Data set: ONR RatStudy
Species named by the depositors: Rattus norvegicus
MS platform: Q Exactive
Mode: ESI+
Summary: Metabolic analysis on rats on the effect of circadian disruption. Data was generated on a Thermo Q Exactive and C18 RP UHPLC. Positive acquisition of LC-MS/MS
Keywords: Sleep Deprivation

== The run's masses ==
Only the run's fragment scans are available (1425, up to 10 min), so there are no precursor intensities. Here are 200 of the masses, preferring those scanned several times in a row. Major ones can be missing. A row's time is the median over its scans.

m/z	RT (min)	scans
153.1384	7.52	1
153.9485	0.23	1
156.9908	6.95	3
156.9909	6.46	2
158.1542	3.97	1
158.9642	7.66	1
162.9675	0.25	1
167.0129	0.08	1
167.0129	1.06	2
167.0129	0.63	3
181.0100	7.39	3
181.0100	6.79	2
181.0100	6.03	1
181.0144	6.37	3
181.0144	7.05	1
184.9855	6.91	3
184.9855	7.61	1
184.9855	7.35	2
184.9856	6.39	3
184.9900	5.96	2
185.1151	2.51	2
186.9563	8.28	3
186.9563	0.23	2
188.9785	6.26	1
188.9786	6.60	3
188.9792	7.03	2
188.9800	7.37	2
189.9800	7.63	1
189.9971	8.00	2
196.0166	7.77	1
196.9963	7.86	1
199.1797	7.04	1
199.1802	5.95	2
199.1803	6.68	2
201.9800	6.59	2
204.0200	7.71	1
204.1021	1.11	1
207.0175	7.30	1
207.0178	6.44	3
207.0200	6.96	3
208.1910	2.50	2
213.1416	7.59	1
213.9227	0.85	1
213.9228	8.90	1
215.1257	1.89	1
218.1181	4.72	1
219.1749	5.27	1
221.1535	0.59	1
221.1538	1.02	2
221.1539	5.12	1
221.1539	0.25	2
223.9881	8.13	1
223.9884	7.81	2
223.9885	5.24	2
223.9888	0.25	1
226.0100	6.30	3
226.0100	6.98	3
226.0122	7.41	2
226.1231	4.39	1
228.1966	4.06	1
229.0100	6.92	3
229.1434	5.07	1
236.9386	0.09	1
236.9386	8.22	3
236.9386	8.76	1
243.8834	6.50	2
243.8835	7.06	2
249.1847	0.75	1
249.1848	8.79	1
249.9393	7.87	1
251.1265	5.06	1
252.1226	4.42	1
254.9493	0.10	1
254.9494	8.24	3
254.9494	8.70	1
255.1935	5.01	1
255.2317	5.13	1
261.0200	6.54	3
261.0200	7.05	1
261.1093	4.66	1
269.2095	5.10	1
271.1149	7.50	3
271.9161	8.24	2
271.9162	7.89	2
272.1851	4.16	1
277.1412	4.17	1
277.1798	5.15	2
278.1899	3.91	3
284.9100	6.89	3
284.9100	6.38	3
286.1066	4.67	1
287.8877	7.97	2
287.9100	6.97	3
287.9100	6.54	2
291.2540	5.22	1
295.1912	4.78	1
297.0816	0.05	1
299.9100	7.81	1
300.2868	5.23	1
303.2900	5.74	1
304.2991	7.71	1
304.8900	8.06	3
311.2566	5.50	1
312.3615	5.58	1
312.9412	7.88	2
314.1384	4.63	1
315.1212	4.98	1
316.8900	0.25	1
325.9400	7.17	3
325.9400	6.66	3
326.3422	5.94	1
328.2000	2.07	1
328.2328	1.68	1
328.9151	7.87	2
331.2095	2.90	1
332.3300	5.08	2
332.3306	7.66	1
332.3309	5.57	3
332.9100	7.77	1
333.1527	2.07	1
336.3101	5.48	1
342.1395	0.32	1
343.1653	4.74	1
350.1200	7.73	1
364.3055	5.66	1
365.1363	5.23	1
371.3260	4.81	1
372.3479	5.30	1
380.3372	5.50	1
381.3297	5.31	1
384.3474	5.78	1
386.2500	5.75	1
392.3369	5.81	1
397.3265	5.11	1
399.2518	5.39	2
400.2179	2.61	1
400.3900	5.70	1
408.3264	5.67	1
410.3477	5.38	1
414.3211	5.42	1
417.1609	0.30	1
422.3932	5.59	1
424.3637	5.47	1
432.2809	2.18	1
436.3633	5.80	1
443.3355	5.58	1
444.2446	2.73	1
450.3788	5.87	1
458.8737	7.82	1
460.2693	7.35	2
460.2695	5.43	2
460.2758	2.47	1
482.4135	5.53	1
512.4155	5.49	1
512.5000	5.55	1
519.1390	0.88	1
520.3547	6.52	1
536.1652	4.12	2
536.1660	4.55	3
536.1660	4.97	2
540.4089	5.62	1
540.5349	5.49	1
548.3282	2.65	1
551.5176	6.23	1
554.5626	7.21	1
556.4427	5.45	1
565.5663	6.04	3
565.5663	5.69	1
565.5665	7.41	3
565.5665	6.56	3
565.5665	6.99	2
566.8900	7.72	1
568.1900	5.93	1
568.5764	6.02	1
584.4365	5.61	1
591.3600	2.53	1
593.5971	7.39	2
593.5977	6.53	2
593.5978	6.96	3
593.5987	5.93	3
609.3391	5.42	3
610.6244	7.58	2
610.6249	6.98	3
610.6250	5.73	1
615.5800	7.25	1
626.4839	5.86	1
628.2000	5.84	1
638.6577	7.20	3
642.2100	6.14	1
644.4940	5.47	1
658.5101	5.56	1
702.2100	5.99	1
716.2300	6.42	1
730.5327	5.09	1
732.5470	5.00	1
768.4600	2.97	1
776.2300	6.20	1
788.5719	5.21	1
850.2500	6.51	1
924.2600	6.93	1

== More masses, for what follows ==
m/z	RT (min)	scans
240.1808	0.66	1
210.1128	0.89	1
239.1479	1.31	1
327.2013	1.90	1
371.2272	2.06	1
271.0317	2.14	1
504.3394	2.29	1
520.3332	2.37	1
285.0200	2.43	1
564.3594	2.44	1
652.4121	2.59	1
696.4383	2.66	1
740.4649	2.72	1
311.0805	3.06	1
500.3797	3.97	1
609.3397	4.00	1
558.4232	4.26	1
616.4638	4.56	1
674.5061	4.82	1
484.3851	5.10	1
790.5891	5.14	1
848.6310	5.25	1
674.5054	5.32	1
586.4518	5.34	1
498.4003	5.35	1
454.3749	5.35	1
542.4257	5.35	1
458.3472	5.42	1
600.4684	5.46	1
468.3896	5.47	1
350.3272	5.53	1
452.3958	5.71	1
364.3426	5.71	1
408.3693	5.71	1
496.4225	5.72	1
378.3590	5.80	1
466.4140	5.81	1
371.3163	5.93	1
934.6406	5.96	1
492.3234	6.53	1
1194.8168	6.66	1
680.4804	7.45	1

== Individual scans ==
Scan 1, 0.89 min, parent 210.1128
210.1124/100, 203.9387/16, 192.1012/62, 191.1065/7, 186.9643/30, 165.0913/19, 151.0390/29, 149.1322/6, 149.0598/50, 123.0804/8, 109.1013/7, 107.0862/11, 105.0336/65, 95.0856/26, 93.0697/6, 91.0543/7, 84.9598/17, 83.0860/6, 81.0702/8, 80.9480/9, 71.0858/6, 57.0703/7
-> [M+H]+ of C11H15NO3; a weak lead is N,N-bis(2-hydroxyethyl)benzamide, O=C(c1ccccc1)N(CCO)CCO or something close to it. Class: Benzene and substituted derivatives.
Fragment ions:
210.1124 C11H16NO3+ precursor
192.1012 C11H14NO2+ loss of H2O
165.0913 C10H13O2+ loss of CH3NO
151.0390 C8H7O3+ loss of C3H9N
149.0598 C9H9O2+ loss of C2H7NO
123.0804 C8H11O+ loss of C3H5NO2
109.1013 C8H13+ loss of C3H3NO3
107.0862 C8H11+ loss of C3H5NO3
105.0336 C7H5O+ loss of C4H11NO2
95.0856 C7H11+ loss of C4H5NO3
93.0697 C7H9+ loss of C4H7NO3
91.0543 C7H7+ loss of C4H9NO3
83.0860 C6H11+ loss of C5H5NO3
81.0702 C6H9+ loss of C5H7NO3
71.0858 C5H11+ loss of C6H5NO3
57.0703 C4H9+ loss of C7H7NO3
Chance of each structure for C11H15NO3 [M+H]+:
N,N-bis(2-hydroxyethyl)benzamide, O=C(c1ccccc1)N(CCO)CCO: 0.35
not listed: 0.65

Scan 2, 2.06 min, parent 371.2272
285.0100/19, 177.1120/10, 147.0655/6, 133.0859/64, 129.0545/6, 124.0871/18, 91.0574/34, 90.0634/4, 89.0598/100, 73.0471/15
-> [M+H]+ of C16H34O9, probably Octaethylene glycol, OCCOCCOCCOCCOCCOCCOCCOCCO.
Fragment ions:
177.1120 C8H17O4+ (*CCOCCOCCOCCO)
147.0655 C6H11O4+
133.0859 C6H13O3+ (*CCOCCOCCO)
129.0545 C6H9O3+
89.0598 C4H9O2+ (*CCOCCO)
Chance of each structure for C16H34O9 [M+H]+:
Octaethylene glycol, OCCOCCOCCOCCOCCOCCOCCOCCO: 0.86
not listed: 0.14

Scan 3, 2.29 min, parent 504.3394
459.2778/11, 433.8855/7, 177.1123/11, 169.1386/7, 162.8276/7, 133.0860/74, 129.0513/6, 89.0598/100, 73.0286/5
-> [M+NH4]+ of C22H46O11; best candidate, uncertain: CCOCCOCCOCCOCCOCCOCCOCCOCCOCCOCCO.
Fragment ions:
459.2778 C20H43O11+ loss of C2H7N
177.1123 C8H17O4+
133.0860 C6H13O3+
89.0598 C4H9O2+
73.0286 C3H5O2+
Chance of each structure for C22H46O11 [M+NH4]+:
CCOCCOCCOCCOCCOCCOCCOCCOCCOCCOCCO: 0.62
OCCOCCOCCOCCOCCCCOCCOCCOCCOCCOCCO: 0.03
not listed: 0.35

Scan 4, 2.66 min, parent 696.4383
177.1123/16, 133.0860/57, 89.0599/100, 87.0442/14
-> [M+NH4]+ of C30H62O16, probably HO-PEG15-OH, OCCOCCOCCOCCOCCOCCOCCOCCOCCOCCOCCOCCOCCOCCOCCO.
Fragment ions:
177.1123 C8H17O4+ (*CCOCCOCCOCCO)
133.0860 C6H13O3+ (*CCOCCOCCO)
89.0599 C4H9O2+ (*CCOCCO)
87.0442 C4H7O2+
Chance of each structure for C30H62O16 [M+NH4]+:
HO-PEG15-OH, OCCOCCOCCOCCOCCOCCOCCOCCOCCOCCOCCOCCOCCOCCOCCO: 0.89
not listed: 0.11

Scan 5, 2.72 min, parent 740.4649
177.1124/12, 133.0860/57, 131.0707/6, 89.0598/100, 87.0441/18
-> [M+NH4]+ of C32H66O17, probably HO-PEG16-OH, OCCOCCOCCOCCOCCOCCOCCOCCOCCOCCOCCOCCOCCOCCOCCOCCO.
Fragment ions:
177.1124 C8H17O4+ (*CCOCCOCCOCCO)
133.0860 C6H13O3+ (*CCOCCOCCO)
131.0707 C6H11O3+
89.0598 C4H9O2+ (*CCOCCO)
87.0441 C4H7O2+
Chance of each structure for C32H66O17 [M+NH4]+:
HO-PEG16-OH, OCCOCCOCCOCCOCCOCCOCCOCCOCCOCCOCCOCCOCCOCCOCCOCCO: 0.84
not listed: 0.16

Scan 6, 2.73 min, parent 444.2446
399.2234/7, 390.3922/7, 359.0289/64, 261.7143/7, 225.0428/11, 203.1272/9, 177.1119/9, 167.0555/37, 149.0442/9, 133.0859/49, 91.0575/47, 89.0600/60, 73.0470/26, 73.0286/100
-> [M+NH4]+ of C18H34O11; best candidate, uncertain: O=C(O)CCOCCOCCOCCOCCOCCOCCOCCC(=O)O.
Fragment ions:
399.2234 C17H35O10+ loss of CH3NO
203.1272 C10H19O4+
177.1119 C8H17O4+
167.0555 C5H11O6+
149.0442 C5H9O5+
133.0859 C6H13O3+
89.0600 C4H9O2+
73.0286 C3H5O2+
Chance of each structure for C18H34O11 [M+NH4]+:
O=C(O)CCOCCOCCOCCOCCOCCOCCOCCC(=O)O: 0.66
not listed: 0.34

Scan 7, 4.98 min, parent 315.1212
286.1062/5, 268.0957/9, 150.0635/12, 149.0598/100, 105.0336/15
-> [M+H]+ of C18H18O5; best candidate, uncertain: Diethylene glycol dibenzoate, O=C(OCCOCCOC(=O)c1ccccc1)c1ccccc1.
Fragment ions:
149.0598 C9H9O2+ loss of C9H10O3
105.0336 C7H5O+
Chance of each structure for C18H18O5 [M+H]+:
Diethylene glycol dibenzoate, O=C(OCCOCCOC(=O)c1ccccc1)c1ccccc1: 0.59
not listed: 0.41

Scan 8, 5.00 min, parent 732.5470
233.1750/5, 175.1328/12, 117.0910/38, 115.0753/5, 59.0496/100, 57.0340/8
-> Best structure, with high confidence: PPG (12), CC(O)COC(C)COC(C)COC(C)COC(C)COC(C)COC(C)COC(C)COC(C)COC(C)COC(C)COC(C)CO (C36H74O13, [M+NH4]+).
Fragment ions:
233.1750 C12H25O4+
175.1328 C9H19O3+
117.0910 C6H13O2+
115.0753 C6H11O2+
59.0496 C3H7O+
57.0340 C3H5O+
Chance of each structure for C36H74O13 [M+NH4]+:
PPG (12), CC(O)COC(C)COC(C)COC(C)COC(C)COC(C)COC(C)COC(C)COC(C)COC(C)COC(C)COC(C)CO: 0.95
not listed: 0.05

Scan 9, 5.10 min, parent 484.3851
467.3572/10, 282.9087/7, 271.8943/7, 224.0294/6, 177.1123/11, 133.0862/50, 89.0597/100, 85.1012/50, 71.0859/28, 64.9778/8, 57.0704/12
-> [M+NH4]+ of C24H50O8; a weak lead is CCCCCCCCCCOCCOCCOCCOCCOCCOCCOCCO or something close to it.
Fragment ions:
467.3572 C24H51O8+ loss of NH3
177.1123 C8H17O4+
133.0862 C6H13O3+
89.0597 C4H9O2+
85.1012 C6H13+
71.0859 C5H11+
57.0704 C4H9+

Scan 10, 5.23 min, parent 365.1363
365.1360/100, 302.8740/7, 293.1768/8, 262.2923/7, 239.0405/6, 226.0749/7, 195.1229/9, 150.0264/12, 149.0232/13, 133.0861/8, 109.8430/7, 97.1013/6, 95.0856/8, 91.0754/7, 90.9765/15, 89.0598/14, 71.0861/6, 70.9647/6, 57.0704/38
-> [M+Na]+ of C20H22O5; best candidate, uncertain: Di(propylene glycol) dibenzoate, CC(COCC(C)OC(=O)c1ccccc1)OC(=O)c1ccccc1. Another ion of the same compound would help confirm this.
Fragment ions:
365.1360 C20H22NaO5+ precursor
149.0232 C8H5O3+
97.1013 C7H13+
95.0856 C7H11+
91.0754 C4H11O2+
71.0861 C5H11+
57.0704 C4H9+

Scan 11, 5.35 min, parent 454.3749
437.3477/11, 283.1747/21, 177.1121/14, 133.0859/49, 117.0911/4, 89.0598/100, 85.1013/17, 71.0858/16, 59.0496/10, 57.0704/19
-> [M+NH4]+ of C23H48O7; a weak lead is CCCCCCCCCCCOCCOCCOCCOCCOCCOCCO or something close to it.
Fragment ions:
437.3477 C23H49O7+ loss of NH3
283.1747 C12H27O7+ loss of C11H25N
177.1121 C8H17O4+
133.0859 C6H13O3+
117.0911 C6H13O2+
89.0598 C4H9O2+
85.1013 C6H13+
71.0858 C5H11+
59.0496 C3H7O+
57.0704 C4H9+

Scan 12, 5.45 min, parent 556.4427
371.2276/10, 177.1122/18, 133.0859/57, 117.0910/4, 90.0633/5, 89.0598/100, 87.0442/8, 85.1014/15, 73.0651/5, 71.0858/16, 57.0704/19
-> Likely Octaethylene glycol monododecyl ether, CCCCCCCCCCCCOCCOCCOCCOCCOCCOCCOCCOCCO or a close isomer (C28H58O9, [M+NH4]+).
Fragment ions:
371.2276 C16H35O9+ loss of C12H27N
177.1122 C8H17O4+
133.0859 C6H13O3+
117.0910 C6H13O2+
89.0598 C4H9O2+
87.0442 C4H7O2+
85.1014 C6H13+
73.0651 C4H9O+
71.0858 C5H11+
57.0704 C4H9+

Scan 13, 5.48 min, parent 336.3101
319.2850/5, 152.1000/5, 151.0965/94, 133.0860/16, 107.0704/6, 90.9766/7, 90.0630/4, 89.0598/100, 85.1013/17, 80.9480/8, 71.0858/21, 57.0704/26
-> Likely Triethylene Glycol Monododecyl Ether, CCCCCCCCCCCCOCCOCCOCCO or a close isomer (C18H38O4, [M+NH4]+).
Fragment ions:
319.2850 C18H39O4+ loss of NH3
151.0965 C6H15O4+ loss of C12H27N
107.0704 C4H11O3+
85.1013 C6H13+
71.0858 C5H11+
57.0704 C4H9+

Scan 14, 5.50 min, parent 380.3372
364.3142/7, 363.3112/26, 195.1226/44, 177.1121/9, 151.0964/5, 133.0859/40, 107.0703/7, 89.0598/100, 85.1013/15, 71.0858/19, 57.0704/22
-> [M+NH4]+ of C20H42O5; a weak lead is 3,6,9,12-Tetraoxatetracosan-1-ol, CCCCCCCCCCCCOCCOCCOCCOCCO or something close to it.
Fragment ions:
363.3112 C20H43O5+ loss of NH3
195.1226 C8H19O5+ loss of C12H27N
151.0964 C6H15O4+
107.0703 C4H11O3+
85.1013 C6H13+
71.0858 C5H11+
57.0704 C4H9+

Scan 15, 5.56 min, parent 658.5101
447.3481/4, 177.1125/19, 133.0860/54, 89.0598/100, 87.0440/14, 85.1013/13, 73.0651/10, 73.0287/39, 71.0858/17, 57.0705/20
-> [M+NH4]+ of C33H68O11; a weak lead is C13-Alcohol-10-ethoxylate, CCCCCCCCCCCCCOCCOCCOCCOCCOCCOCCOCCOCCOCCOCCO or something close to it.
Fragment ions:
177.1125 C8H17O4+
133.0860 C6H13O3+
89.0598 C4H9O2+
87.0440 C4H7O2+
85.1013 C6H13+
73.0651 C4H9O+
73.0287 C3H5O2+
71.0858 C5H11+
57.0705 C4H9+
Chance of each structure for C33H68O11 [M+NH4]+:
C13-Alcohol-10-ethoxylate, CCCCCCCCCCCCCOCCOCCOCCOCCOCCOCCOCCOCCOCCOCCO: 0.38
CC(C)CCCCCCCCCCOCCOCCOCCOCCOCCOCCOCCOCCOCCOCCO: 0.04
not listed: 0.58

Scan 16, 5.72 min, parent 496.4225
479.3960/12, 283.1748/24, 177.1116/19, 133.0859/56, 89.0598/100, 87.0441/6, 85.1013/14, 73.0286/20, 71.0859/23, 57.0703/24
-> [M+NH4]+ of C26H54O7; a weak lead is 3,6,9,12,15,18-Hexaoxadotriacontan-1-ol, CCCCCCCCCCCCCCOCCOCCOCCOCCOCCOCCO or something close to it. Class: Organooxygen compounds.
Fragment ions:
479.3960 C26H55O7+ loss of NH3
283.1748 C12H27O7+
87.0441 C4H7O2+
85.1013 C6H13+
73.0286 C3H5O2+
71.0859 C5H11+
57.0703 C4H9+

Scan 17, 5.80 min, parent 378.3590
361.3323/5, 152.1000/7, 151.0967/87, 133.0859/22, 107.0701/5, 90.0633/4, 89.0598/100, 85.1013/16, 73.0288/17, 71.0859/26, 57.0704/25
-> Likely 2-[2-(2-pentadecoxyethoxy)ethoxy]ethanol, CCCCCCCCCCCCCCCOCCOCCOCCO or a close isomer (C21H44O4, [M+NH4]+). Class: Organooxygen compounds.
Fragment ions:
361.3323 C21H45O4+ loss of NH3
151.0967 C6H15O4+
107.0701 C4H11O3+
85.1013 C6H13+
73.0288 C3H5O2+
71.0859 C5H11+
57.0704 C4H9+

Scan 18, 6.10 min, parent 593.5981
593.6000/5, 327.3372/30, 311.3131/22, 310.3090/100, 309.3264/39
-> Likely CCCCCCCCCCCCCCCCCC(=O)NCCNC(=O)CCCCCCCCCCCCCCCCC or a close isomer (C38H76N2O2, [M+H]+).
Fragment ions:
593.6000 C38H77N2O2+ precursor
327.3372 C20H43N2O+
310.3090 C20H40NO+
309.3264 C20H41N2+

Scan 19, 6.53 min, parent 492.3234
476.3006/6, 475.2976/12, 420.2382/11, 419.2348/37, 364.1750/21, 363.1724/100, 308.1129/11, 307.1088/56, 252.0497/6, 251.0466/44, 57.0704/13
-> [M+NH4]+ of C28H43O4P; best candidate, uncertain: bis(2,4-ditert-butylphenyl) hydrogen phosphate, CC(C)(C)c1ccc(OP(=O)(O)Oc2ccc(C(C)(C)C)cc2C(C)(C)C)c(C(C)(C)C)c1.
Fragment ions:
475.2976 C28H44O4P+ loss of NH3
419.2348 C24H36O4P+ loss of C4H11N
363.1724 C20H28O4P+ loss of C8H19N
307.1088 C16H20O4P+ loss of C12H27N
251.0466 C12H12O4P+
57.0704 C4H9+
Chance of each structure for C28H43O4P [M+NH4]+:
bis(2,4-ditert-butylphenyl) hydrogen phosphate, CC(C)(C)c1ccc(OP(=O)(O)Oc2ccc(C(C)(C)C)cc2C(C)(C)C)c(C(C)(C)C)c1: 0.64
bis(2,6-ditert-butylphenyl) hydrogen phosphate, CC(C)(C)c1cccc(C(C)(C)C)c1OP(=O)(O)Oc1c(C(C)(C)C)cccc1C(C)(C)C: 0.04
bis(3,5-ditert-butylphenyl) hydrogen phosphate, CC(C)(C)c1cc(OP(=O)(O)Oc2cc(C(C)(C)C)cc(C(C)(C)C)c2)cc(C(C)(C)C)c1: 0.03
not listed: 0.29

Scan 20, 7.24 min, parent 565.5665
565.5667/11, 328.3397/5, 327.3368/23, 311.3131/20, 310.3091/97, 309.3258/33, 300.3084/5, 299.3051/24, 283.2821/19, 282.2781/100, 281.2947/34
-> Likely N-[2-(hexadecanoylamino)ethyl]octadecanamide, CCCCCCCCCCCCCCCCCC(=O)NCCNC(=O)CCCCCCCCCCCCCCC or a close isomer (C36H72N2O2, [M+H]+).
Fragment ions:
565.5667 C36H73N2O2+ precursor
327.3368 C20H43N2O+
310.3091 C20H40NO+
309.3258 C20H41N2+
299.3051 C18H39N2O+
282.2781 C18H36NO+
281.2947 C18H37N2+

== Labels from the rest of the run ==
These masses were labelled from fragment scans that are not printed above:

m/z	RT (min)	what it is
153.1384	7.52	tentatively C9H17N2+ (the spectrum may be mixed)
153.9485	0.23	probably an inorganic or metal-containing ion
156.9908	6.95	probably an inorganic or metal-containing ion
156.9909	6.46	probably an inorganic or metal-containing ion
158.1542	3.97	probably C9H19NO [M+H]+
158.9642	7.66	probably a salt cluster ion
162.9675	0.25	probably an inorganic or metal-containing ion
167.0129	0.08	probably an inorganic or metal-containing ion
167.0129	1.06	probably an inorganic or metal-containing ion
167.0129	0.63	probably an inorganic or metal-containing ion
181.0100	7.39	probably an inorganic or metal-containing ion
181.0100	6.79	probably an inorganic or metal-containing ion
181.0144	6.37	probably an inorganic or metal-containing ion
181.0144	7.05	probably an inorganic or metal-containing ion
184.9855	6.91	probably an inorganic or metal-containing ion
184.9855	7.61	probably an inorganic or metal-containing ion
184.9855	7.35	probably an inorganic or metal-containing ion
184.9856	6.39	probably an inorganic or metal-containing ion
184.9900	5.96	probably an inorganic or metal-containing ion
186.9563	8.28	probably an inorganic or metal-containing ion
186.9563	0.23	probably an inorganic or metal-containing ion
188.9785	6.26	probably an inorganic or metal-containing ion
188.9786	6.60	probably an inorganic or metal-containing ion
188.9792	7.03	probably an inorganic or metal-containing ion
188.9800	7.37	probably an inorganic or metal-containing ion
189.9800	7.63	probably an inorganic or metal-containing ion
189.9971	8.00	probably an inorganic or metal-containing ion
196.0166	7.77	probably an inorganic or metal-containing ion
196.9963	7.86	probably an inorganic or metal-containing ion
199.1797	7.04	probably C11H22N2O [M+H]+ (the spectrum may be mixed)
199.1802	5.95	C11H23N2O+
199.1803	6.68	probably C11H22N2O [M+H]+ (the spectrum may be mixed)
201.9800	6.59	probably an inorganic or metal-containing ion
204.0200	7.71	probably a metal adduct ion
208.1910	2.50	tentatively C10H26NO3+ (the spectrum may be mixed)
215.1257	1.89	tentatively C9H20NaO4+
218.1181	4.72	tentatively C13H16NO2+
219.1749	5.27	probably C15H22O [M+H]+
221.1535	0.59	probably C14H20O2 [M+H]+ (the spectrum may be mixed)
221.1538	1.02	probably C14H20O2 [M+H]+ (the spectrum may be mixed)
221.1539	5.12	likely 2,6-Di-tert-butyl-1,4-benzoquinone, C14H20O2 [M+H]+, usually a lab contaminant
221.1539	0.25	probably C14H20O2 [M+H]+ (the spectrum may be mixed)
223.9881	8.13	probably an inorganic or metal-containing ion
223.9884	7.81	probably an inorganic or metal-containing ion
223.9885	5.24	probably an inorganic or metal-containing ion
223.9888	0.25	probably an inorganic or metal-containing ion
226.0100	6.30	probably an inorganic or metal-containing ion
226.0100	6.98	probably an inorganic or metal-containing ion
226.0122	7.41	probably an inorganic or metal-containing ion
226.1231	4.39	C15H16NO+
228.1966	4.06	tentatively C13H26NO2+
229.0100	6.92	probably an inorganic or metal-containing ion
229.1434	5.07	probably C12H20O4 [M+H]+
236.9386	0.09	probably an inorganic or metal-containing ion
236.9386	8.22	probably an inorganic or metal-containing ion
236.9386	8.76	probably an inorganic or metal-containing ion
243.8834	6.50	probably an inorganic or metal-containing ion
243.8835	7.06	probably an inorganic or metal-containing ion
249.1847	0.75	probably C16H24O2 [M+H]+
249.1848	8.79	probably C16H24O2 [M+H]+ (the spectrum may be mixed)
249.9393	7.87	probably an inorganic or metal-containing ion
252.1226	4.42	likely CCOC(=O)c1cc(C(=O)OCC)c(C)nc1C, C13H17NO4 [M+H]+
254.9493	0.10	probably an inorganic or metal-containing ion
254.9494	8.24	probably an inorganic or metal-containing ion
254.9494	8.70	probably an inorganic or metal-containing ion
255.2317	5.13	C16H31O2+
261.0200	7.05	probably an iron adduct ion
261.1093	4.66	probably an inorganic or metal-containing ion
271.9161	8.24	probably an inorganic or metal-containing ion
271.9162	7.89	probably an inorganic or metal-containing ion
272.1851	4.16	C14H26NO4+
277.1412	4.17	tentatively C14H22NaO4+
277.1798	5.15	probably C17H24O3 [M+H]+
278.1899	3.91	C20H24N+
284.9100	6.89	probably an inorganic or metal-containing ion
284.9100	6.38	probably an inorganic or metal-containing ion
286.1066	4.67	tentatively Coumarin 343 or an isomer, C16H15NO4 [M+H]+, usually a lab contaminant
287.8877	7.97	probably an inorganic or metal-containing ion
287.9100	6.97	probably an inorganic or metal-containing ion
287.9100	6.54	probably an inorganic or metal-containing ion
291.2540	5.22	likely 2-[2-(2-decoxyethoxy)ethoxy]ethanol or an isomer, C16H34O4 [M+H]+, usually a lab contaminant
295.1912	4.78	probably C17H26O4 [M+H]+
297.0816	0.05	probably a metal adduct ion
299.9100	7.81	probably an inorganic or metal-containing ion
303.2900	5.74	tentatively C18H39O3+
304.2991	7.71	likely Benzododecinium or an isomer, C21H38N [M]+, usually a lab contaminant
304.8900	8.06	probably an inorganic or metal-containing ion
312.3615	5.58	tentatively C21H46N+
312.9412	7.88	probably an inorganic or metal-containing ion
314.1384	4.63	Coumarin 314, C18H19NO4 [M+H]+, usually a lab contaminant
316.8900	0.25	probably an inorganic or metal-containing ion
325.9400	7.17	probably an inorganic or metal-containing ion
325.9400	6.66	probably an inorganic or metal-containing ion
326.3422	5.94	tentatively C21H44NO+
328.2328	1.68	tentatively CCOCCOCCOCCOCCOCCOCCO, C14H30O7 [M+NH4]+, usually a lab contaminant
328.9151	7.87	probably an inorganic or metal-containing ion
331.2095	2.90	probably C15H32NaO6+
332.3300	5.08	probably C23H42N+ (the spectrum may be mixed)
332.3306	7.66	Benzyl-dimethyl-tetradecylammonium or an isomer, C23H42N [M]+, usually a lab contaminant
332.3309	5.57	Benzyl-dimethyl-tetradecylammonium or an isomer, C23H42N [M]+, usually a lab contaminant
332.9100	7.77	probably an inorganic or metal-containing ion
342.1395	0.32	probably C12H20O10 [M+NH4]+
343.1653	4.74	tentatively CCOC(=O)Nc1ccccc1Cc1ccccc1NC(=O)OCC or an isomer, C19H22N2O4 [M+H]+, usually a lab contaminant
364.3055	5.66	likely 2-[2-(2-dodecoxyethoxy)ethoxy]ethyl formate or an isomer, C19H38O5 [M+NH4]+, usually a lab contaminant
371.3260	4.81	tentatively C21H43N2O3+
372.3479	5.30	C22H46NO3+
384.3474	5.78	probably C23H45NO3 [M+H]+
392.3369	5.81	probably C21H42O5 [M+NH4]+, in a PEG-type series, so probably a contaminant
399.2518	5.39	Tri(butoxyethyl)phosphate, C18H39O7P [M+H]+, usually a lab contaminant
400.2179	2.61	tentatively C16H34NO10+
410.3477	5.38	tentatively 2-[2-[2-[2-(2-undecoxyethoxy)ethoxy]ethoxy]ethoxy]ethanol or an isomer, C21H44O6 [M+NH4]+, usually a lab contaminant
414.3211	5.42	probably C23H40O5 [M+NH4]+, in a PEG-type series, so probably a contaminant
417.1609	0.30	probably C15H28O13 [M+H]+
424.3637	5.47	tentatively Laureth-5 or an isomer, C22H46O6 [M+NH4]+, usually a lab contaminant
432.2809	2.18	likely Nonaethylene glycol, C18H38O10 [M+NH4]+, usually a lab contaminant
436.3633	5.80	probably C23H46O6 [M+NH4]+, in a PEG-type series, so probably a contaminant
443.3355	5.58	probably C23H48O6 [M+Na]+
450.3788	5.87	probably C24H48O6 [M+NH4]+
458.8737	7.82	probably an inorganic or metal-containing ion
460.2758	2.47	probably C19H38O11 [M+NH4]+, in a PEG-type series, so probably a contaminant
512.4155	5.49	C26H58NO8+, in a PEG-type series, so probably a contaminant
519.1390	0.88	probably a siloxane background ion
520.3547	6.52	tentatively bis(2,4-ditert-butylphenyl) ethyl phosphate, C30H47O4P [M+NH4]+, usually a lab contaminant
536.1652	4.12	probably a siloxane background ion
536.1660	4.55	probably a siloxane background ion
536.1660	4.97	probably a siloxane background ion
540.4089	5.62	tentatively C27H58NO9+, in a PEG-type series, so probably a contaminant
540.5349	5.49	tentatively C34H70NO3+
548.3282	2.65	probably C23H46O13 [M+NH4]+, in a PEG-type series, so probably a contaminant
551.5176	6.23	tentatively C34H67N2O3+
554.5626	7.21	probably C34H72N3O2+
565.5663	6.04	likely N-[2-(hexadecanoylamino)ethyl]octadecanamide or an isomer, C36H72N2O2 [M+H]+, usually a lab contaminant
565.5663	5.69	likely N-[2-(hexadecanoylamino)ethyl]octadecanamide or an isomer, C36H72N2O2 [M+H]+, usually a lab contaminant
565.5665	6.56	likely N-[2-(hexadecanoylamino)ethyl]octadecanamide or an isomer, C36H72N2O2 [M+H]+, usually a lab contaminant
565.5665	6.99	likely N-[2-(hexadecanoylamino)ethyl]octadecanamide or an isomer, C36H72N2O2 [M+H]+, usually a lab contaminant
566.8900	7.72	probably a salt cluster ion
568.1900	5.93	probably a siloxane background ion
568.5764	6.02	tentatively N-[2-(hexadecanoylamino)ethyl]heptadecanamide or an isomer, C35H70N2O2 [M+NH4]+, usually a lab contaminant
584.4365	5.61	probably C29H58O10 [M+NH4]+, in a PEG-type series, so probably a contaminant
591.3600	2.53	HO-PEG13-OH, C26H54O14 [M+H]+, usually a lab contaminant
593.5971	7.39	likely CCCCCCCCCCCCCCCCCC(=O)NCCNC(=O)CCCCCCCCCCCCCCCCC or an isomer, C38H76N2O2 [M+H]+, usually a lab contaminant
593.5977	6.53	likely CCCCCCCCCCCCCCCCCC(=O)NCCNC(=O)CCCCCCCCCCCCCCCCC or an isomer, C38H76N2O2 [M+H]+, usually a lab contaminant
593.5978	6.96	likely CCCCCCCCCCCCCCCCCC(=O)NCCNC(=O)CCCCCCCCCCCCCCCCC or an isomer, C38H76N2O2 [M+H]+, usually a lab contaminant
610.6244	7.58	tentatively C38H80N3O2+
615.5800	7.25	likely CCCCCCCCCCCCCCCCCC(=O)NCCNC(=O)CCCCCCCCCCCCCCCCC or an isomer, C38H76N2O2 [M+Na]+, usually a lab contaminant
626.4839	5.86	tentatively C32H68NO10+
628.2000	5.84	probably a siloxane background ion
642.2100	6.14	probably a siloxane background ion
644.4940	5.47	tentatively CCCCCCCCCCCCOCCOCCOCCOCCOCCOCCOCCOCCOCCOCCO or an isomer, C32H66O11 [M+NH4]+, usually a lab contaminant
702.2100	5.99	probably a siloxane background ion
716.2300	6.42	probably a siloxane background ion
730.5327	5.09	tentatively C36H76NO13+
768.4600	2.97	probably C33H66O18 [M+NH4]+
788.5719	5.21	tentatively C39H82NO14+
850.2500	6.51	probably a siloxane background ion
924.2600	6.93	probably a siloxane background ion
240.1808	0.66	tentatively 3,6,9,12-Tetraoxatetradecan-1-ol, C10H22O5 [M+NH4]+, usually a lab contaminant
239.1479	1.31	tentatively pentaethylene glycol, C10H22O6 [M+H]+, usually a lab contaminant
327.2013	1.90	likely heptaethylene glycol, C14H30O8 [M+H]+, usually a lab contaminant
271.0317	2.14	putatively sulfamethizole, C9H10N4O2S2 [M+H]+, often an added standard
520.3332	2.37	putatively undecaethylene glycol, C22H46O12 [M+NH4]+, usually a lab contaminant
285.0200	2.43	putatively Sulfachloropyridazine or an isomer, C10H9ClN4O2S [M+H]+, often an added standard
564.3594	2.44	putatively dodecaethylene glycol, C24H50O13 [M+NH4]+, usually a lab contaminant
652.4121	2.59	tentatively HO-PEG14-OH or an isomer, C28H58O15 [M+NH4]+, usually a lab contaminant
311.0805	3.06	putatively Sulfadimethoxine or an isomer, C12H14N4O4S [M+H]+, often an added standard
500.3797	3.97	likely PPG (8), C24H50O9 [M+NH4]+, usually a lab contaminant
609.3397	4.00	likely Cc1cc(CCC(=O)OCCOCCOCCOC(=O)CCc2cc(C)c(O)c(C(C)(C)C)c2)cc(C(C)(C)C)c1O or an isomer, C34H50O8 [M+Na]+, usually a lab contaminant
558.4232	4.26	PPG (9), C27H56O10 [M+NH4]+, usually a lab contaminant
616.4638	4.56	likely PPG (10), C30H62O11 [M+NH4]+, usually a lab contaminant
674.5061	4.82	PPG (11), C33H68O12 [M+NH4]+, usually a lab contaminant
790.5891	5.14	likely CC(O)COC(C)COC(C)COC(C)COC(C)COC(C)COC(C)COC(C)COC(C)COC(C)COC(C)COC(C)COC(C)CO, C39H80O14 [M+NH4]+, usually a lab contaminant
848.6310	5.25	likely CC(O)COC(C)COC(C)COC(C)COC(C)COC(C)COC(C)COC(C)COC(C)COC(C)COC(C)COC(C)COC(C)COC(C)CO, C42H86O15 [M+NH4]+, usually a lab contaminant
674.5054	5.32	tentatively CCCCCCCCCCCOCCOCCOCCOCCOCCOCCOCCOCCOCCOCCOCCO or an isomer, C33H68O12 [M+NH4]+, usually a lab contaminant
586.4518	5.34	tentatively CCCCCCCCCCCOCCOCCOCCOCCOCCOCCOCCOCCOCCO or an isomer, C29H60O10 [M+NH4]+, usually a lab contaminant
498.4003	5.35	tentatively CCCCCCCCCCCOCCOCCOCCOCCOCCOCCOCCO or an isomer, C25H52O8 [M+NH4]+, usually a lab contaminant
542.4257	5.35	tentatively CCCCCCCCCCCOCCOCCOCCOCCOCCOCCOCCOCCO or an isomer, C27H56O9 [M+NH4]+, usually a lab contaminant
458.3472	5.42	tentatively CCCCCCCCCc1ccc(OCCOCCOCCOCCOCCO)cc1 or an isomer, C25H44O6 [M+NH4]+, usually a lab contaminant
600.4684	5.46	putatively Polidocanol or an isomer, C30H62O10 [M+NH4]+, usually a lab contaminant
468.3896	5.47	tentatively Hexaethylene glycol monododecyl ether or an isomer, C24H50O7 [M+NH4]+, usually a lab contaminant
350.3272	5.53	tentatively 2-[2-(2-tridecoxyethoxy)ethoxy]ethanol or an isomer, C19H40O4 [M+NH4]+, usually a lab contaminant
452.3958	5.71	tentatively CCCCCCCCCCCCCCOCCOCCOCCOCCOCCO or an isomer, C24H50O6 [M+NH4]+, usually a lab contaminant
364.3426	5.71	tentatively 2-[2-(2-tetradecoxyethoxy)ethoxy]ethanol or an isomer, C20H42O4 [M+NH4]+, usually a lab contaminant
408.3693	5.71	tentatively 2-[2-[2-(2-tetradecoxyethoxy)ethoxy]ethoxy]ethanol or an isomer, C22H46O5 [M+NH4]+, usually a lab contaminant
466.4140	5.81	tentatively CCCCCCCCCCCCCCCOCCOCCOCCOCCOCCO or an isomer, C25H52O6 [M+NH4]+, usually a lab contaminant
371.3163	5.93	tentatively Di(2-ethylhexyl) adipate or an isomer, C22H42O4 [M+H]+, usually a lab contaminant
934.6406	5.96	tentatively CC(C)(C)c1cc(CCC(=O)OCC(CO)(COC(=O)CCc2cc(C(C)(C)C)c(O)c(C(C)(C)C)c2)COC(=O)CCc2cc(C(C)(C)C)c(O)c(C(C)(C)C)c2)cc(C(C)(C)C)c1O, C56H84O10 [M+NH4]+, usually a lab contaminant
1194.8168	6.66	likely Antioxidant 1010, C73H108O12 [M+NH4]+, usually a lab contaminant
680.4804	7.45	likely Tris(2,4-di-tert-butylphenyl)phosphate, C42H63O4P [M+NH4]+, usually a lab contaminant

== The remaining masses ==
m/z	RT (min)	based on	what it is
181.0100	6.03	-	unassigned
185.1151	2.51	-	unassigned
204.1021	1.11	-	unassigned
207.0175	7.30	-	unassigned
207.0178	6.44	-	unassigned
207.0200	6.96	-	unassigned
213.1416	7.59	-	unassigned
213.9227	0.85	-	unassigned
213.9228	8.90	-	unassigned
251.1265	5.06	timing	probably [M+Na]+ of the molecule that gives 229.1434 (C12H20O4)
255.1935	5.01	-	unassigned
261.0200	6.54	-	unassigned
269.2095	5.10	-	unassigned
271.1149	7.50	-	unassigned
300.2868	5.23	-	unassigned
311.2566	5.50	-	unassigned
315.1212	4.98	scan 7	tentatively Diethylene glycol dibenzoate, C18H18O5 [M+H]+, usually a lab contaminant
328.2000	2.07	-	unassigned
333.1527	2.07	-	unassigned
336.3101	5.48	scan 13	likely Triethylene Glycol Monododecyl Ether or an isomer, C18H38O4 [M+NH4]+, usually a lab contaminant
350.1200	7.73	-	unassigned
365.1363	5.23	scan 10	tentatively Di(propylene glycol) dibenzoate, C20H22O5 [M+Na]+, usually a lab contaminant
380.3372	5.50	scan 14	tentatively 3,6,9,12-Tetraoxatetracosan-1-ol or an isomer, C20H42O5 [M+NH4]+, usually a lab contaminant
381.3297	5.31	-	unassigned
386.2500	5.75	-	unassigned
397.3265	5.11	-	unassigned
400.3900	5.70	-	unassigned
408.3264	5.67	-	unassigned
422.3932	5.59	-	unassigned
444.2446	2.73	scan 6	tentatively O=C(O)CCOCCOCCOCCOCCOCCOCCOCCC(=O)O, C18H34O11 [M+NH4]+, usually a lab contaminant
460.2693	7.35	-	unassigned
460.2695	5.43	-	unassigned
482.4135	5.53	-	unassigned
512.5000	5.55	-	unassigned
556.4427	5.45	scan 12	likely Octaethylene glycol monododecyl ether or an isomer, C28H58O9 [M+NH4]+, usually a lab contaminant
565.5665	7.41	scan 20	likely N-[2-(hexadecanoylamino)ethyl]octadecanamide or an isomer, C36H72N2O2 [M+H]+, usually a lab contaminant
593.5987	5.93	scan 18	likely CCCCCCCCCCCCCCCCCC(=O)NCCNC(=O)CCCCCCCCCCCCCCCCC or an isomer, C38H76N2O2 [M+H]+, usually a lab contaminant
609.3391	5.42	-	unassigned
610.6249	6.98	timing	probably [M+NH4]+ of the molecule that gives 593.5978 (C38H76N2O2), usually a lab contaminant
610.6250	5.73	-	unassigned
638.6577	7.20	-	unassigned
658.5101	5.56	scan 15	tentatively C13-Alcohol-10-ethoxylate or an isomer, C33H68O11 [M+NH4]+, usually a lab contaminant
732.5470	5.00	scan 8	PPG (12), C36H74O13 [M+NH4]+, usually a lab contaminant
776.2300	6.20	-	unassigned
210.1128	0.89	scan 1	tentatively N,N-bis(2-hydroxyethyl)benzamide or an isomer, C11H15NO3 [M+H]+, usually a lab contaminant
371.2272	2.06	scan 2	likely Octaethylene glycol, C16H34O9 [M+H]+, usually a lab contaminant
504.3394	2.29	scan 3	tentatively CCOCCOCCOCCOCCOCCOCCOCCOCCOCCOCCO, C22H46O11 [M+NH4]+, usually a lab contaminant
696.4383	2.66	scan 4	likely HO-PEG15-OH, C30H62O16 [M+NH4]+, usually a lab contaminant
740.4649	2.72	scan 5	likely HO-PEG16-OH, C32H66O17 [M+NH4]+, usually a lab contaminant
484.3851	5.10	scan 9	tentatively CCCCCCCCCCOCCOCCOCCOCCOCCOCCOCCO or an isomer, C24H50O8 [M+NH4]+, usually a lab contaminant
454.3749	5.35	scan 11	tentatively CCCCCCCCCCCOCCOCCOCCOCCOCCOCCO or an isomer, C23H48O7 [M+NH4]+, usually a lab contaminant
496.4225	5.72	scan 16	tentatively 3,6,9,12,15,18-Hexaoxadotriacontan-1-ol or an isomer, C26H54O7 [M+NH4]+, usually a lab contaminant
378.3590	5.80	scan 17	likely 2-[2-(2-pentadecoxyethoxy)ethoxy]ethanol or an isomer, C21H44O4 [M+NH4]+, usually a lab contaminant
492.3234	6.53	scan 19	tentatively bis(2,4-ditert-butylphenyl) hydrogen phosphate, C28H43O4P [M+NH4]+, usually a lab contaminant

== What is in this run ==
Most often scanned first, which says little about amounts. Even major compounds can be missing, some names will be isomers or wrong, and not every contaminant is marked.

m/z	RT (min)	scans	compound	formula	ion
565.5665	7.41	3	likely N-[2-(hexadecanoylamino)ethyl]octadecanamide or an isomer, usually a lab contaminant	C36H72N2O2	[M+H]+
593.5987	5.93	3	likely CCCCCCCCCCCCCCCCCC(=O)NCCNC(=O)CCCCCCCCCCCCCCCCC or an isomer, usually a lab contaminant	C38H76N2O2	[M+H]+
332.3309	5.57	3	Benzyl-dimethyl-tetradecylammonium or an isomer, usually a lab contaminant	C23H42N	[M]+
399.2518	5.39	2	Tri(butoxyethyl)phosphate, usually a lab contaminant	C18H39O7P	[M+H]+
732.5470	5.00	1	PPG (12), usually a lab contaminant	C36H74O13	[M+NH4]+
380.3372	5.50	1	tentatively 3,6,9,12-Tetraoxatetracosan-1-ol or an isomer, usually a lab contaminant	C20H42O5	[M+NH4]+
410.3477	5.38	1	tentatively 2-[2-[2-[2-(2-undecoxyethoxy)ethoxy]ethoxy]ethoxy]ethanol or an isomer, usually a lab contaminant	C21H44O6	[M+NH4]+
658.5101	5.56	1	tentatively C13-Alcohol-10-ethoxylate or an isomer, usually a lab contaminant	C33H68O11	[M+NH4]+
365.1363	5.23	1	tentatively Di(propylene glycol) dibenzoate, usually a lab contaminant	C20H22O5	[M+Na]+
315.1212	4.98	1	tentatively Diethylene glycol dibenzoate, usually a lab contaminant	C18H18O5	[M+H]+
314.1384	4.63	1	Coumarin 314, usually a lab contaminant	C18H19NO4	[M+H]+
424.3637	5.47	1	tentatively Laureth-5 or an isomer, usually a lab contaminant	C22H46O6	[M+NH4]+
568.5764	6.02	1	tentatively N-[2-(hexadecanoylamino)ethyl]heptadecanamide or an isomer, usually a lab contaminant	C35H70N2O2	[M+NH4]+
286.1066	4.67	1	tentatively Coumarin 343 or an isomer, usually a lab contaminant	C16H15NO4	[M+H]+
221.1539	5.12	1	likely 2,6-Di-tert-butyl-1,4-benzoquinone, usually a lab contaminant	C14H20O2	[M+H]+
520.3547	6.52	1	tentatively bis(2,4-ditert-butylphenyl) ethyl phosphate, usually a lab contaminant	C30H47O4P	[M+NH4]+
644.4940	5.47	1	tentatively CCCCCCCCCCCCOCCOCCOCCOCCOCCOCCOCCOCCOCCOCCO or an isomer, usually a lab contaminant	C32H66O11	[M+NH4]+
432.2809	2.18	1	likely Nonaethylene glycol, usually a lab contaminant	C18H38O10	[M+NH4]+
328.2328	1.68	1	tentatively CCOCCOCCOCCOCCOCCOCCO, usually a lab contaminant	C14H30O7	[M+NH4]+
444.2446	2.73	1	tentatively O=C(O)CCOCCOCCOCCOCCOCCOCCOCCC(=O)O, usually a lab contaminant	C18H34O11	[M+NH4]+
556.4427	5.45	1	likely Octaethylene glycol monododecyl ether or an isomer, usually a lab contaminant	C28H58O9	[M+NH4]+
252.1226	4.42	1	likely CCOC(=O)c1cc(C(=O)OCC)c(C)nc1C	C13H17NO4	[M+H]+
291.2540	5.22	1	likely 2-[2-(2-decoxyethoxy)ethoxy]ethanol or an isomer, usually a lab contaminant	C16H34O4	[M+H]+
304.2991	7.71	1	likely Benzododecinium or an isomer, usually a lab contaminant	C21H38N	[M]+
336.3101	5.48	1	likely Triethylene Glycol Monododecyl Ether or an isomer, usually a lab contaminant	C18H38O4	[M+NH4]+
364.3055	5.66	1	likely 2-[2-(2-dodecoxyethoxy)ethoxy]ethyl formate or an isomer, usually a lab contaminant	C19H38O5	[M+NH4]+
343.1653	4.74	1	tentatively CCOC(=O)Nc1ccccc1Cc1ccccc1NC(=O)OCC or an isomer, usually a lab contaminant	C19H22N2O4	[M+H]+
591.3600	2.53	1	HO-PEG13-OH, usually a lab contaminant	C26H54O14	[M+H]+
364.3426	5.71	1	tentatively 2-[2-(2-tetradecoxyethoxy)ethoxy]ethanol or an isomer, usually a lab contaminant	C20H42O4	[M+NH4]+
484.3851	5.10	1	tentatively CCCCCCCCCCOCCOCCOCCOCCOCCOCCOCCO or an isomer, usually a lab contaminant	C24H50O8	[M+NH4]+
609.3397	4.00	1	likely Cc1cc(CCC(=O)OCCOCCOCCOC(=O)CCc2cc(C)c(O)c(C(C)(C)C)c2)cc(C(C)(C)C)c1O or an isomer, usually a lab contaminant	C34H50O8	[M+Na]+
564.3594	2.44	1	putatively dodecaethylene glycol, usually a lab contaminant	C24H50O13	[M+NH4]+
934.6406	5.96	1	tentatively CC(C)(C)c1cc(CCC(=O)OCC(CO)(COC(=O)CCc2cc(C(C)(C)C)c(O)c(C(C)(C)C)c2)COC(=O)CCc2cc(C(C)(C)C)c(O)c(C(C)(C)C)c2)cc(C(C)(C)C)c1O, usually a lab contaminant	C56H84O10	[M+NH4]+
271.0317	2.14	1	putatively sulfamethizole, often an added standard	C9H10N4O2S2	[M+H]+
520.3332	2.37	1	putatively undecaethylene glycol, usually a lab contaminant	C22H46O12	[M+NH4]+
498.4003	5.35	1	tentatively CCCCCCCCCCCOCCOCCOCCOCCOCCOCCOCCO or an isomer, usually a lab contaminant	C25H52O8	[M+NH4]+
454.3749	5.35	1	tentatively CCCCCCCCCCCOCCOCCOCCOCCOCCOCCO or an isomer, usually a lab contaminant	C23H48O7	[M+NH4]+
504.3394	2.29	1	tentatively CCOCCOCCOCCOCCOCCOCCOCCOCCOCCOCCO, usually a lab contaminant	C22H46O11	[M+NH4]+
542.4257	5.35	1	tentatively CCCCCCCCCCCOCCOCCOCCOCCOCCOCCOCCOCCO or an isomer, usually a lab contaminant	C27H56O9	[M+NH4]+
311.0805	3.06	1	putatively Sulfadimethoxine or an isomer, often an added standard	C12H14N4O4S	[M+H]+
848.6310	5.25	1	likely CC(O)COC(C)COC(C)COC(C)COC(C)COC(C)COC(C)COC(C)COC(C)COC(C)COC(C)COC(C)COC(C)COC(C)CO, usually a lab contaminant	C42H86O15	[M+NH4]+
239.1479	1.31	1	tentatively pentaethylene glycol, usually a lab contaminant	C10H22O6	[M+H]+
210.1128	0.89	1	tentatively N,N-bis(2-hydroxyethyl)benzamide or an isomer, usually a lab contaminant	C11H15NO3	[M+H]+
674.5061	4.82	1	PPG (11), usually a lab contaminant	C33H68O12	[M+NH4]+
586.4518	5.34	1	tentatively CCCCCCCCCCCOCCOCCOCCOCCOCCOCCOCCOCCOCCO or an isomer, usually a lab contaminant	C29H60O10	[M+NH4]+
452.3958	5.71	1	tentatively CCCCCCCCCCCCCCOCCOCCOCCOCCOCCO or an isomer, usually a lab contaminant	C24H50O6	[M+NH4]+
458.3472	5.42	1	tentatively CCCCCCCCCc1ccc(OCCOCCOCCOCCOCCO)cc1 or an isomer, usually a lab contaminant	C25H44O6	[M+NH4]+
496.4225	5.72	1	tentatively 3,6,9,12,15,18-Hexaoxadotriacontan-1-ol or an isomer, usually a lab contaminant	C26H54O7	[M+NH4]+
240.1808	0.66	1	tentatively 3,6,9,12-Tetraoxatetradecan-1-ol, usually a lab contaminant	C10H22O5	[M+NH4]+
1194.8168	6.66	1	likely Antioxidant 1010, usually a lab contaminant	C73H108O12	[M+NH4]+
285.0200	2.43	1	putatively Sulfachloropyridazine or an isomer, often an added standard	C10H9ClN4O2S	[M+H]+
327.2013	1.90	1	likely heptaethylene glycol, usually a lab contaminant	C14H30O8	[M+H]+
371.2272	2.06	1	likely Octaethylene glycol, usually a lab contaminant	C16H34O9	[M+H]+
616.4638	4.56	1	likely PPG (10), usually a lab contaminant	C30H62O11	[M+NH4]+
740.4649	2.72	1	likely HO-PEG16-OH, usually a lab contaminant	C32H66O17	[M+NH4]+
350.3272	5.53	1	tentatively 2-[2-(2-tridecoxyethoxy)ethoxy]ethanol or an isomer, usually a lab contaminant	C19H40O4	[M+NH4]+
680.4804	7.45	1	likely Tris(2,4-di-tert-butylphenyl)phosphate, usually a lab contaminant	C42H63O4P	[M+NH4]+
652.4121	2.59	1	tentatively HO-PEG14-OH or an isomer, usually a lab contaminant	C28H58O15	[M+NH4]+
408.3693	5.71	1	tentatively 2-[2-[2-(2-tetradecoxyethoxy)ethoxy]ethoxy]ethanol or an isomer, usually a lab contaminant	C22H46O5	[M+NH4]+
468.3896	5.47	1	tentatively Hexaethylene glycol monododecyl ether or an isomer, usually a lab contaminant	C24H50O7	[M+NH4]+
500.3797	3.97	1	likely PPG (8), usually a lab contaminant	C24H50O9	[M+NH4]+
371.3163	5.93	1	tentatively Di(2-ethylhexyl) adipate or an isomer, usually a lab contaminant	C22H42O4	[M+H]+
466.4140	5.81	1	tentatively CCCCCCCCCCCCCCCOCCOCCOCCOCCOCCO or an isomer, usually a lab contaminant	C25H52O6	[M+NH4]+
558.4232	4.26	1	PPG (9), usually a lab contaminant	C27H56O10	[M+NH4]+
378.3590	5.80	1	likely 2-[2-(2-pentadecoxyethoxy)ethoxy]ethanol or an isomer, usually a lab contaminant	C21H44O4	[M+NH4]+
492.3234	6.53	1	tentatively bis(2,4-ditert-butylphenyl) hydrogen phosphate, usually a lab contaminant	C28H43O4P	[M+NH4]+
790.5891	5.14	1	likely CC(O)COC(C)COC(C)COC(C)COC(C)COC(C)COC(C)COC(C)COC(C)COC(C)COC(C)COC(C)COC(C)CO, usually a lab contaminant	C39H80O14	[M+NH4]+
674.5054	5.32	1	tentatively CCCCCCCCCCCOCCOCCOCCOCCOCCOCCOCCOCCOCCOCCOCCO or an isomer, usually a lab contaminant	C33H68O12	[M+NH4]+
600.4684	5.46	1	putatively Polidocanol or an isomer, usually a lab contaminant	C30H62O10	[M+NH4]+
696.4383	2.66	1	likely HO-PEG15-OH, usually a lab contaminant	C30H62O16	[M+NH4]+